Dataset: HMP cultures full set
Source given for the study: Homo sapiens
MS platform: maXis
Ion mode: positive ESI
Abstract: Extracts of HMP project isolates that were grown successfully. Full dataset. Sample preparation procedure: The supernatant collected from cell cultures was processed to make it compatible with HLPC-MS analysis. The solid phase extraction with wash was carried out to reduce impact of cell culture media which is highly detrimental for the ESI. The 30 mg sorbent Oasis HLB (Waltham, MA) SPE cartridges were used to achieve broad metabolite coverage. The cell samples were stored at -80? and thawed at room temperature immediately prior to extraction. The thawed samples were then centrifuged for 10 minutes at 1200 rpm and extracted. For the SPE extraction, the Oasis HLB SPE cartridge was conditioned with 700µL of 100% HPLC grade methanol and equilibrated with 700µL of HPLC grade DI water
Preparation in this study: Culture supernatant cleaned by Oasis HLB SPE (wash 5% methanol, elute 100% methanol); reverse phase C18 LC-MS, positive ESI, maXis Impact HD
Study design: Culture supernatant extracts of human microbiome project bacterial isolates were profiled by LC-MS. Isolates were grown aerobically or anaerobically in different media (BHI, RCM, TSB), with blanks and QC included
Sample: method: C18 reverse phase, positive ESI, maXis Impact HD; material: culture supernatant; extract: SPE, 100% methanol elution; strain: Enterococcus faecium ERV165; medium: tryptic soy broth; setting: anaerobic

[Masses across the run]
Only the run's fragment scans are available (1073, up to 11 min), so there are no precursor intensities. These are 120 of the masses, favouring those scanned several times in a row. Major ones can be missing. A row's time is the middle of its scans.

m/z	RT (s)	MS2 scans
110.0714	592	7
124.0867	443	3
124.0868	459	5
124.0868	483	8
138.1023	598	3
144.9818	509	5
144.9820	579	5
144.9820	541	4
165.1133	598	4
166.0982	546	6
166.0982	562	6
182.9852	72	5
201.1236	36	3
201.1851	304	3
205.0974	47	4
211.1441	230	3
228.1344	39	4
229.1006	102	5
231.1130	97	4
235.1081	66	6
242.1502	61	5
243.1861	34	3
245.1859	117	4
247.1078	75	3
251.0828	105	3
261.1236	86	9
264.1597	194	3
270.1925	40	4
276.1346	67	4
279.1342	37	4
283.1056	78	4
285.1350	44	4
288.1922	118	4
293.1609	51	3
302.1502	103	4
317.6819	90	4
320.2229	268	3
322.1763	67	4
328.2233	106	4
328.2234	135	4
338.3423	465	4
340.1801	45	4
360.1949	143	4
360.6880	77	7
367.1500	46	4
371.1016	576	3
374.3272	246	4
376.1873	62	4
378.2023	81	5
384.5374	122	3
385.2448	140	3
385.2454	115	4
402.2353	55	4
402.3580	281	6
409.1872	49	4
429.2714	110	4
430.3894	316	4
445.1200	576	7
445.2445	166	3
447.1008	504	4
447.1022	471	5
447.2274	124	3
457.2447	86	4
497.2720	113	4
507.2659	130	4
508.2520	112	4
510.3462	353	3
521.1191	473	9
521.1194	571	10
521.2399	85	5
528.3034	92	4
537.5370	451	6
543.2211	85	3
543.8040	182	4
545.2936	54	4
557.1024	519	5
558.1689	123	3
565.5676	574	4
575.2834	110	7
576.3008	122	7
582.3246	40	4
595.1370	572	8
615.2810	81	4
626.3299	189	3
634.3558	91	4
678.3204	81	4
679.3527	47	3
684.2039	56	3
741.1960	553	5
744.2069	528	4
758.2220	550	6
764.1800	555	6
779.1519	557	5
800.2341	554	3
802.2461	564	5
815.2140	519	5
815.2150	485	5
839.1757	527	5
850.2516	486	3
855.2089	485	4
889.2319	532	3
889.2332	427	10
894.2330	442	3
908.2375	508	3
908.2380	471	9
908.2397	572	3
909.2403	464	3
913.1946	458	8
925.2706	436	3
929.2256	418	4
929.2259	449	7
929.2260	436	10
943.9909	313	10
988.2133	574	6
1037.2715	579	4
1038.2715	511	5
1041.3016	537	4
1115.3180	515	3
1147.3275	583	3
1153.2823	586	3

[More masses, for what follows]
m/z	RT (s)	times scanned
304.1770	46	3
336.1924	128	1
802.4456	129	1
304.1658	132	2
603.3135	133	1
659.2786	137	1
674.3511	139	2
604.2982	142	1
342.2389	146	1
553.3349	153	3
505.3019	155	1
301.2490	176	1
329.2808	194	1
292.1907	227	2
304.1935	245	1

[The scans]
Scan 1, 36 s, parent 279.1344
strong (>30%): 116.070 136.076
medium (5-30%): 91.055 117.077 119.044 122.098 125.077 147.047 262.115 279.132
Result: C14H18N2O4, [M+H]+: tyrosyl-proline or an isomer (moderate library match). NC(Cc1ccc(O)cc1)C(=O)N1CCCC1C(=O)O. (Carboxylic acids and derivatives).
Peaks: 279.132 = precursor; 136.076 = C8H10NO+; 119.044 = C3H7N2O3+; 116.070 = C5H10NO2+; 91.055 = C7H7+

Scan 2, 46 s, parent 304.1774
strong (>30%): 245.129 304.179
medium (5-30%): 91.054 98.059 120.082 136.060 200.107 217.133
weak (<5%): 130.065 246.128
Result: Likely N=C(N)NCCCC1NC(=O)C(Cc2ccccc2)NC1=O or a close isomer (C15H21N5O2, [M+H]+). Likely class: Carboxylic acids and derivatives.
Peaks: 304.179 = precursor; 245.129 = C14H17N2O2+ (CH5N3 lost); 217.133 = C13H17N2O+ (C2H5N3O lost); 200.107 = C13H14NO+; 130.065 = C9H8N+; 120.082 = C8H10N+; 98.059 = C5H8NO+; 91.054 = C7H7+

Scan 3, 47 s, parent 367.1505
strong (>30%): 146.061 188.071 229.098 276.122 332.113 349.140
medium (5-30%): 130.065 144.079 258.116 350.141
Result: Likely 1-beta-D-Glucopyranosyl-L-tryptophan, NC(Cc1cn(C2OC(CO)C(O)C(O)C2O)c2ccccc12)C(=O)O or a close isomer (C17H22N2O7, [M+H]+).
Peaks: 349.140 = C17H21N2O6+ (H2O lost); 332.113 = C17H18NO6+ (H2O + NH3 lost); 276.122 = C15H18NO4+ (C2H5NO3 lost); 229.098 = C13H13N2O2+; 188.071 = C11H10NO2+; 144.079 = C10H10N+; 130.065 = C9H8N+

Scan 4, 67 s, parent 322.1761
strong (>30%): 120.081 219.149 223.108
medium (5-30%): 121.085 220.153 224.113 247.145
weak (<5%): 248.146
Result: Likely Val-Phe-Gly, CC(C)C(N)C(=O)NC(Cc1ccccc1)C(=O)NCC(=O)O or a close isomer (C16H23N3O4, [M+H]+). Likely class: Polypeptides.
Peaks: 247.145 = C14H19N2O2+ (C2H5NO2 lost); 223.108 = C11H15N2O3+ (C5H9NO lost); 219.149 = C13H19N2O+; 120.081 = C8H10N+

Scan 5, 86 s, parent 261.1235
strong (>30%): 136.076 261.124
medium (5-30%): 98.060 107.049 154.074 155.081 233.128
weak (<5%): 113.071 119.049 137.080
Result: [M+H]+, C14H16N2O3, O=C1C(Cc2ccc(O)cc2)N=C(O)C2CCCN12, cyclo(tyrosyl-prolyl) [level 2] Isomers are not excluded.
Peaks: 261.124 = precursor; 233.128 = C13H17N2O2+ (CO lost); 155.081 = C7H11N2O2+; 154.074 = C7H10N2O2+•; 136.076 = C8H10NO+ tyrosine immonium; 119.049 = C8H7O+; 113.071 = C5H9N2O+; 107.049 = C7H7O+ hydroxybenzyl; 98.060 = C5H8NO+

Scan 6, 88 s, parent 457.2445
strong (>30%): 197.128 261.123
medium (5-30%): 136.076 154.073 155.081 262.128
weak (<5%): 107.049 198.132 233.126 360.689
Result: [M+H]+ of C24H32N4O5; a weak lead is Mabetailiamide, CC(C)C1NC(=O)C2CCCN2C(=O)C(Cc2ccc(O)cc2)NC(=O)C2CCCN2C1=O or something close to it. Likely class: Carboxylic acids and derivatives.
Peaks: 261.123 = C14H17N2O3+; 233.126 = C13H17N2O2+; 197.128 = C10H17N2O2+; 155.081 = C7H11N2O2+; 136.076 = C8H10NO+; 107.049 = C7H7O+

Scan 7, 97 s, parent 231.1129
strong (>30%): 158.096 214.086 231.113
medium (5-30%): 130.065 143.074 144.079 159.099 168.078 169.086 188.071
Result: Level 3: C13H14N2O2 | [M+H]+ | Tetrahydroharman-3-carboxylic acid or isomer | c1ccc2[nH]c3c(c2c1)CC(C(=O)O)NC3C.
Peaks: 231.113 = precursor; 214.086 = C13H12NO2+ (NH3 lost); 188.071 = C11H10NO2+ (C2H5N lost); 158.096 = C11H12N+ (C2H3NO2 lost); 144.079 = C10H10N+ (C3H5NO2 lost); 143.074 = C10H9N+•; 130.065 = C9H8N+

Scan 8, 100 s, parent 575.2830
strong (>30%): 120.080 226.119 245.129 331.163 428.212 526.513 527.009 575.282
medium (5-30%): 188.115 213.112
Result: [M+H]+ of C27H38N6O8; a weak lead is NC(=O)CCC(NC(=O)C1CCCN1C(=O)C1CCCN1C(=O)C(N)Cc1ccccc1)C(=O)NC(CO)C(=O)O or something close to it. A better scan would help confirm this.
Peaks: 575.282 = precursor; 428.212 = C18H30N5O7+; 331.163 = C18H23N2O4+; 245.129 = C14H17N2O2+; 226.119 = C10H16N3O3+; 188.115 = C6H14N5O2+; 120.080 = C8H10N+

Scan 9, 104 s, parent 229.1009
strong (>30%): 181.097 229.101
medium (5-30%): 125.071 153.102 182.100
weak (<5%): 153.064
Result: [M+H]+ of C10H16N2O2S; a weak lead is cyclo(methionylpropyl), CSCCC1NC(=O)C2CCCN2C1=O or something close to it.
Peaks: 229.101 = precursor; 181.097 = C9H13N2O2+ (CH4S lost); 153.102 = C8H13N2O+ (C2H4OS lost); 125.071 = C6H9N2O+

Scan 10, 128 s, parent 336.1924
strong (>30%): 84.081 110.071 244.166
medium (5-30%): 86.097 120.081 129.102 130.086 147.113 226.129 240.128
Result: [M+H]+ of C17H25N3O4; a weak lead is Leu-Phe-Gly, CC(C)CC(N)C(=O)NC(Cc1ccccc1)C(=O)NCC(=O)O or something close to it. Likely class: Polypeptides. A better scan would help confirm this.
Peaks: 226.129 = C11H18N2O3+•; 147.113 = C6H15N2O2+; 130.086 = C6H12NO2+; 129.102 = C6H13N2O+; 120.081 = C8H10N+; 110.071 = C5H8N3+; 86.097 = C5H12N+; 84.081 = C5H10N+
Chance of each structure for C17H25N3O4 [M+H]+: Leu-Phe-Gly, CC(C)CC(N)C(=O)NC(Cc1ccccc1)C(=O)NCC(=O)O 0.31; Ile-Phe-Gly, CCC(C)C(N)C(=O)NC(Cc1ccccc1)C(=O)NCC(=O)O 0.05; something else 0.64

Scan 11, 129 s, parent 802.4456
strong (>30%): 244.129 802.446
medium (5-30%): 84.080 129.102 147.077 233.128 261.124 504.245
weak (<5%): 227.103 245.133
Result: [M+H]+ of C38H59N9O10; a weak lead is CC(NC(=O)C(N)CCCCN)C(=O)NC(C(=O)N1CCCC1C(=O)NC(Cc1ccc(O)cc1)C(=O)N1CCCC1C(=O)NC(CCC(N)=O)C(=O)O)C(C)C or something close to it. Likely class: Carboxylic acids and derivatives.
Peaks: 802.446 = precursor; 233.128 = C13H17N2O2+; 147.077 = C5H11N2O3+; 129.102 = C6H13N2O+; 84.080 = C5H10N+

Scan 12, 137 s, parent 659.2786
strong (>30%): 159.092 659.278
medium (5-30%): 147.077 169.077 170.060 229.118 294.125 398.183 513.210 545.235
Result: Likely NC(=O)CCC(NC(=O)C(CC(=O)O)NC(=O)C(Cc1c[nH]c2ccccc12)NC(=O)C1CCCN1C(=O)C(N)CC(N)=O)C(=O)O or a close isomer (C29H38N8O10, [M+H]+). Likely class: Polypeptides.
Peaks: 659.278 = precursor; 545.235 = C25H33N6O8+; 294.125 = C22H16N+; 170.060 = C11H8NO+; 169.077 = C11H9N2+; 159.092 = C10H11N2+; 147.077 = C5H11N2O3+

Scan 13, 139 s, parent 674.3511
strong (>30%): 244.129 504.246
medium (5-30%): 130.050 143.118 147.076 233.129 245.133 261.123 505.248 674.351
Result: [M+H]+ of C32H47N7O9; a weak lead is CC(N)C(=O)NC(C(=O)N1CCCC1C(=O)NC(Cc1ccc(O)cc1)C(=O)N1CCCC1C(=O)NC(CCC(N)=O)C(=O)O)C(C)C or something close to it.
Peaks: 674.351 = precursor; 261.123 = C14H17N2O3+; 233.129 = C13H17N2O2+; 147.076 = C5H11N2O3+; 143.118 = C7H15N2O+; 130.050 = C5H8NO3+

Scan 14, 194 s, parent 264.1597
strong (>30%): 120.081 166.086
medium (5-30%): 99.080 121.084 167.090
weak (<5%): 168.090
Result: [M+H]+, C15H21NO3, CCCCCC(=O)NC(Cc1ccccc1)C(=O)O, Phe-C6:0 [level 2] A positional isomer or stereoisomer could give the same spectrum.
Peaks: 166.086 = C9H12NO2+ (C6H10O lost); 120.081 = C8H10N+ phenylalanine immonium; 99.080 = C6H11O+

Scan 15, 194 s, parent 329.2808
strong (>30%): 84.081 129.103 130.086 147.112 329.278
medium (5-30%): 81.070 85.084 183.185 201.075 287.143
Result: [M+H]+ of C18H36N2O3; a weak lead is Lys-C12:0, CCCCCCCCCCCC(=O)NC(CCCCN)C(=O)O or something close to it.

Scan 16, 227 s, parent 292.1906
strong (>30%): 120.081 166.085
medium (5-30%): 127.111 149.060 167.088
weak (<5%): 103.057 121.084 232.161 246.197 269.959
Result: Tentatively Phe-C8:0, CCCCCCCC(=O)NC(Cc1ccccc1)C(=O)O (C17H25NO3, [M+H]+). Likely class: Carboxylic acids and derivatives.
Peaks: 166.085 = C9H12NO2+; 149.060 = C9H9O2+; 127.111 = C8H15O+; 120.081 = C8H10N+
Chance of each structure for C17H25NO3 [M+H]+: Phe-C8:0, CCCCCCCC(=O)NC(Cc1ccccc1)C(=O)O 0.69; something else 0.31

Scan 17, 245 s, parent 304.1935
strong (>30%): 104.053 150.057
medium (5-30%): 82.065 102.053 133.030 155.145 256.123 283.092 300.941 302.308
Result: [M+H]+ of C15H29NO3S; a weak lead is 2-(decanoylamino)-4-methylsulfanylbutanoic acid, CCCCCCCCCC(=O)NC(CCSC)C(=O)O or something close to it.

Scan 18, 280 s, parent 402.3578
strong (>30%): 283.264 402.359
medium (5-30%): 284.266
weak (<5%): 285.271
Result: Likely 2-hexadecanoyloxyethyl-bis(2-hydroxyethyl)-methylazanium, CCCCCCCCCCCCCCCC(=O)OCC[N+](C)(CCO)CCO or a close isomer (C23H48NO4, [M]+).
Peaks: 402.359 = precursor; 283.264 = C18H35O2+

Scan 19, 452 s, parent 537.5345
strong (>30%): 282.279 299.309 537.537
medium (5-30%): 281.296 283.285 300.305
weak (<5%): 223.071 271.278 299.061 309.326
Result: [M+H]+ of C34H68N2O2; a weak lead is N-[2-(hexadecanoylamino)ethyl]hexadecanamide, CCCCCCCCCCCCCCCC(=O)NCCNC(=O)CCCCCCCCCCCCCCC or something close to it. Likely class: Fatty Acyls. A better scan would help confirm this.
Peaks: 537.537 = precursor; 309.326 = C20H41N2+; 282.279 = C18H36NO+; 281.296 = C18H37N2+

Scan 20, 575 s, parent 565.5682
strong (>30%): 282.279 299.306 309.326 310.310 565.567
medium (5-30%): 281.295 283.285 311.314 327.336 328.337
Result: Likely N-[2-(hexadecanoylamino)ethyl]octadecanamide, CCCCCCCCCCCCCCCCCC(=O)NCCNC(=O)CCCCCCCCCCCCCCC or a close isomer (C36H72N2O2, [M+H]+).
Peaks: 565.567 = precursor; 327.336 = C20H43N2O+; 310.310 = C20H40NO+; 309.326 = C20H41N2+; 299.306 = C18H39N2O+; 282.279 = C18H36NO+; 281.295 = C18H37N2+

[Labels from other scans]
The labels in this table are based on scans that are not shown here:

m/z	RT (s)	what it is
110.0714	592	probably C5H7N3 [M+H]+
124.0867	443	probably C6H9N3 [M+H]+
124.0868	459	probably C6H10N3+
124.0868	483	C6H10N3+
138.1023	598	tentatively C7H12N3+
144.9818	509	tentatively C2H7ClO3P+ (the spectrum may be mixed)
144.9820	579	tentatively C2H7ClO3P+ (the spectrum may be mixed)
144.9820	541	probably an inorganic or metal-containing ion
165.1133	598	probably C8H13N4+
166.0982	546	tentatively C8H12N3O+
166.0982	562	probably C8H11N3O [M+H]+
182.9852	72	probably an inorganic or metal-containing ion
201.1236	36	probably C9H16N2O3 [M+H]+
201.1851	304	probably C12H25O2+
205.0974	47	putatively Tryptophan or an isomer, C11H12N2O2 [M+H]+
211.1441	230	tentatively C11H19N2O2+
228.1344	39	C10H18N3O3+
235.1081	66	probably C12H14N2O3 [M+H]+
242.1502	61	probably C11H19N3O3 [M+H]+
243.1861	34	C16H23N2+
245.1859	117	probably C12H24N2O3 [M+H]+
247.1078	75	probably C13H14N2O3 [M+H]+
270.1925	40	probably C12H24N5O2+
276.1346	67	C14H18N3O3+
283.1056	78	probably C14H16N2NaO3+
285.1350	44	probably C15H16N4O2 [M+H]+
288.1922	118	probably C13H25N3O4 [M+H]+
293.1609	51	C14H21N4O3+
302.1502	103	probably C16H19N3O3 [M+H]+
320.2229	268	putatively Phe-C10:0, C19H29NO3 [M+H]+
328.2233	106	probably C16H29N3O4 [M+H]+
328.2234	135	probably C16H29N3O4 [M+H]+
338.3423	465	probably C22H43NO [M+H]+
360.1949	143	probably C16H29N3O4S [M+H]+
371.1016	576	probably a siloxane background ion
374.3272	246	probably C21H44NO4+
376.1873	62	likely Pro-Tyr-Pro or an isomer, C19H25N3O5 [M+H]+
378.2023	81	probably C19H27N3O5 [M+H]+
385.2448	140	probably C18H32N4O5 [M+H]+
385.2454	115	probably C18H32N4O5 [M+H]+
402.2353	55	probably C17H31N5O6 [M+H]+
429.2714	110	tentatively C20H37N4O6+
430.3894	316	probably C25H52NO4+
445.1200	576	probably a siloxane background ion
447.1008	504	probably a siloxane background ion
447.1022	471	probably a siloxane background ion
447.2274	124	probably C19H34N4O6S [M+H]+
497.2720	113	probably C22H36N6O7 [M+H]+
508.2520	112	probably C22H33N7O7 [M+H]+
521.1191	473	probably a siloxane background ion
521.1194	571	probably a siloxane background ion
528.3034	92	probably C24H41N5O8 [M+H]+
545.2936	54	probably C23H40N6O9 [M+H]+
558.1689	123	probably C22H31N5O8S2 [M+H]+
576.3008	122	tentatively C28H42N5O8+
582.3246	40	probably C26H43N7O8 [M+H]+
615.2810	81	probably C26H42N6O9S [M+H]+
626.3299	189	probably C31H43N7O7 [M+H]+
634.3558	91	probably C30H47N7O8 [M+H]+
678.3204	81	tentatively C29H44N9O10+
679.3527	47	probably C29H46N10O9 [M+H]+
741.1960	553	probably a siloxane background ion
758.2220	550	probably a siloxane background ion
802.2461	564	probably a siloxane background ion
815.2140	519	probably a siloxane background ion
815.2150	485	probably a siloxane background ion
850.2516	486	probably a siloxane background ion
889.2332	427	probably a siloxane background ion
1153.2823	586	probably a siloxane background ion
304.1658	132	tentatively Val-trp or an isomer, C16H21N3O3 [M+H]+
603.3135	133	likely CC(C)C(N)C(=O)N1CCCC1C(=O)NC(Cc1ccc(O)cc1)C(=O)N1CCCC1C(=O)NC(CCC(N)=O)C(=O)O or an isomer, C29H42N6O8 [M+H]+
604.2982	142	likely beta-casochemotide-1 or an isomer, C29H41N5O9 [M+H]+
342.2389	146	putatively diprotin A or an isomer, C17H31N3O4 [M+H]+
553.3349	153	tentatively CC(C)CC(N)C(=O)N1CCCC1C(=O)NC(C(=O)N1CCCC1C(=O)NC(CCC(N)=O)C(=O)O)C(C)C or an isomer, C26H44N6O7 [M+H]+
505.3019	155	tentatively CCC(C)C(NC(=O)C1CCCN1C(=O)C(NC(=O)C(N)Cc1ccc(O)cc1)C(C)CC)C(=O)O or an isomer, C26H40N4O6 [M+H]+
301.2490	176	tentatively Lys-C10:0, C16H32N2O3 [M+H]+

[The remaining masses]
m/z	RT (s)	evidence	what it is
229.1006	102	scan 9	tentatively cyclo(methionylpropyl) or an isomer, C10H16N2O2S [M+H]+
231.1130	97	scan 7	tentatively Tetrahydroharman-3-carboxylic acid or an isomer, C13H14N2O2 [M+H]+
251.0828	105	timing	probably [M+Na]+ of the molecule that gives 229.1006 (tentatively cyclo(methionylpropyl) or an isomer)
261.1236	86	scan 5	putatively cyclo(tyrosyl-prolyl), C14H16N2O3 [M+H]+
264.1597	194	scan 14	putatively Phe-C6:0, C15H21NO3 [M+H]+
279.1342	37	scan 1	tentatively tyrosyl-proline or an isomer, C14H18N2O4 [M+H]+
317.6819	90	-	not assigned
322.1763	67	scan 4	likely Val-Phe-Gly or an isomer, C16H23N3O4 [M+H]+
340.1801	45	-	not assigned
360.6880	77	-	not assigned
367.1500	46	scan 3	likely 1-beta-D-Glucopyranosyl-L-tryptophan or an isomer, C17H22N2O7 [M+H]+
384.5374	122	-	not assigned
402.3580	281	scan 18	likely 2-hexadecanoyloxyethyl-bis(2-hydroxyethyl)-methylazanium or an isomer, C23H48NO4 [M]+, usually a lab contaminant
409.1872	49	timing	probably [2M+H]+ of the molecule that gives 205.0974 (putatively Tryptophan or an isomer)
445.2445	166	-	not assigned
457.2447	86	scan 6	tentatively Mabetailiamide or an isomer, C24H32N4O5 [M+H]+
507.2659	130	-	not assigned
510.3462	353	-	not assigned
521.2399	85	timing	probably [2M+H]+ of the molecule that gives 261.1236 (putatively cyclo(tyrosyl-prolyl))
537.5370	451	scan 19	tentatively N-[2-(hexadecanoylamino)ethyl]hexadecanamide or an isomer, C34H68N2O2 [M+H]+, usually a lab contaminant
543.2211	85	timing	probably [2M+Na]+ of the molecule that gives 261.1236 (putatively cyclo(tyrosyl-prolyl))
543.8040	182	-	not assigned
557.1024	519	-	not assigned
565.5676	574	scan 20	likely N-[2-(hexadecanoylamino)ethyl]octadecanamide or an isomer, C36H72N2O2 [M+H]+, usually a lab contaminant
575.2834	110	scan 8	tentatively NC(=O)CCC(NC(=O)C1CCCN1C(=O)C1CCCN1C(=O)C(N)Cc1ccccc1)C(=O)NC(CO)C(=O)O or an isomer, C27H38N6O8 [M+H]+
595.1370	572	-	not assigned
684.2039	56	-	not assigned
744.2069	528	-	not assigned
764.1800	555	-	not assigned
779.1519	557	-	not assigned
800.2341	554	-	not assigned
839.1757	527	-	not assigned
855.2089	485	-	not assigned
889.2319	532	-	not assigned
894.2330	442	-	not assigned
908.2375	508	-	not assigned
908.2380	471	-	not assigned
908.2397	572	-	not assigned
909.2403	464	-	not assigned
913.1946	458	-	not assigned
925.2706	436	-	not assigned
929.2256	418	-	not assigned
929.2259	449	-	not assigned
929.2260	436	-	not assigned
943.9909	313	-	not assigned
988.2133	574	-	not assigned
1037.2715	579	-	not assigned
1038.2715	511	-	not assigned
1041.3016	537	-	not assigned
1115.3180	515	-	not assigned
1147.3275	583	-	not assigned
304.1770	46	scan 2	likely N=C(N)NCCCC1NC(=O)C(Cc2ccccc2)NC1=O or an isomer, C15H21N5O2 [M+H]+
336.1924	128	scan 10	tentatively Leu-Phe-Gly or an isomer, C17H25N3O4 [M+H]+
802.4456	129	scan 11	tentatively CC(NC(=O)C(N)CCCCN)C(=O)NC(C(=O)N1CCCC1C(=O)NC(Cc1ccc(O)cc1)C(=O)N1CCCC1C(=O)NC(CCC(N)=O)C(=O)O)C(C)C or an isomer, C38H59N9O10 [M+H]+
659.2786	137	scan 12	likely NC(=O)CCC(NC(=O)C(CC(=O)O)NC(=O)C(Cc1c[nH]c2ccccc12)NC(=O)C1CCCN1C(=O)C(N)CC(N)=O)C(=O)O or an isomer, C29H38N8O10 [M+H]+
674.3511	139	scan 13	tentatively CC(N)C(=O)NC(C(=O)N1CCCC1C(=O)NC(Cc1ccc(O)cc1)C(=O)N1CCCC1C(=O)NC(CCC(N)=O)C(=O)O)C(C)C or an isomer, C32H47N7O9 [M+H]+
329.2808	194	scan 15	tentatively Lys-C12:0 or an isomer, C18H36N2O3 [M+H]+
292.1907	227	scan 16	tentatively Phe-C8:0, C17H25NO3 [M+H]+
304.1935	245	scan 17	tentatively 2-(decanoylamino)-4-methylsulfanylbutanoic acid or an isomer, C15H29NO3S [M+H]+

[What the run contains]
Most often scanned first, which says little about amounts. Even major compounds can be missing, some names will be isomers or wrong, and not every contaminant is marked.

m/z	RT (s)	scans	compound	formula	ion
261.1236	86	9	putatively cyclo(tyrosyl-prolyl)	C14H16N2O3	[M+H]+
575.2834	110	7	tentatively NC(=O)CCC(NC(=O)C1CCCN1C(=O)C1CCCN1C(=O)C(N)Cc1ccccc1)C(=O)NC(CO)C(=O)O or an isomer	C27H38N6O8	[M+H]+
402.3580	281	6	likely 2-hexadecanoyloxyethyl-bis(2-hydroxyethyl)-methylazanium or an isomer, usually a lab contaminant	C23H48NO4	[M]+
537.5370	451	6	tentatively N-[2-(hexadecanoylamino)ethyl]hexadecanamide or an isomer, usually a lab contaminant	C34H68N2O2	[M+H]+
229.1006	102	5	tentatively cyclo(methionylpropyl) or an isomer	C10H16N2O2S	[M+H]+
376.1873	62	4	likely Pro-Tyr-Pro or an isomer	C19H25N3O5	[M+H]+
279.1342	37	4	tentatively tyrosyl-proline or an isomer	C14H18N2O4	[M+H]+
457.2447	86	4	tentatively Mabetailiamide or an isomer	C24H32N4O5	[M+H]+
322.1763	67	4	likely Val-Phe-Gly or an isomer	C16H23N3O4	[M+H]+
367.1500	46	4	likely 1-beta-D-Glucopyranosyl-L-tryptophan or an isomer	C17H22N2O7	[M+H]+
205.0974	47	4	putatively Tryptophan or an isomer	C11H12N2O2	[M+H]+
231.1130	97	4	tentatively Tetrahydroharman-3-carboxylic acid or an isomer	C13H14N2O2	[M+H]+
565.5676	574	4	likely N-[2-(hexadecanoylamino)ethyl]octadecanamide or an isomer, usually a lab contaminant	C36H72N2O2	[M+H]+
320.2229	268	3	putatively Phe-C10:0	C19H29NO3	[M+H]+
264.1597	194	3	putatively Phe-C6:0	C15H21NO3	[M+H]+
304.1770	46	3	likely N=C(N)NCCCC1NC(=O)C(Cc2ccccc2)NC1=O or an isomer	C15H21N5O2	[M+H]+
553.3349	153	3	tentatively CC(C)CC(N)C(=O)N1CCCC1C(=O)NC(C(=O)N1CCCC1C(=O)NC(CCC(N)=O)C(=O)O)C(C)C or an isomer	C26H44N6O7	[M+H]+
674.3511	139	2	tentatively CC(N)C(=O)NC(C(=O)N1CCCC1C(=O)NC(Cc1ccc(O)cc1)C(=O)N1CCCC1C(=O)NC(CCC(N)=O)C(=O)O)C(C)C or an isomer	C32H47N7O9	[M+H]+
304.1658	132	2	tentatively Val-trp or an isomer	C16H21N3O3	[M+H]+
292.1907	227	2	tentatively Phe-C8:0	C17H25NO3	[M+H]+
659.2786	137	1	likely NC(=O)CCC(NC(=O)C(CC(=O)O)NC(=O)C(Cc1c[nH]c2ccccc12)NC(=O)C1CCCN1C(=O)C(N)CC(N)=O)C(=O)O or an isomer	C29H38N8O10	[M+H]+
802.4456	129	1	tentatively CC(NC(=O)C(N)CCCCN)C(=O)NC(C(=O)N1CCCC1C(=O)NC(Cc1ccc(O)cc1)C(=O)N1CCCC1C(=O)NC(CCC(N)=O)C(=O)O)C(C)C or an isomer	C38H59N9O10	[M+H]+
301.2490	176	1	tentatively Lys-C10:0	C16H32N2O3	[M+H]+
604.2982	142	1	likely beta-casochemotide-1 or an isomer	C29H41N5O9	[M+H]+
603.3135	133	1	likely CC(C)C(N)C(=O)N1CCCC1C(=O)NC(Cc1ccc(O)cc1)C(=O)N1CCCC1C(=O)NC(CCC(N)=O)C(=O)O or an isomer	C29H42N6O8	[M+H]+
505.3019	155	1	tentatively CCC(C)C(NC(=O)C1CCCN1C(=O)C(NC(=O)C(N)Cc1ccc(O)cc1)C(C)CC)C(=O)O or an isomer	C26H40N4O6	[M+H]+
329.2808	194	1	tentatively Lys-C12:0 or an isomer	C18H36N2O3	[M+H]+
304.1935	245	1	tentatively 2-(decanoylamino)-4-methylsulfanylbutanoic acid or an isomer	C15H29NO3S	[M+H]+
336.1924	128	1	tentatively Leu-Phe-Gly or an isomer	C17H25N3O4	[M+H]+
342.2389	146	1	putatively diprotin A or an isomer	C17H31N3O4	[M+H]+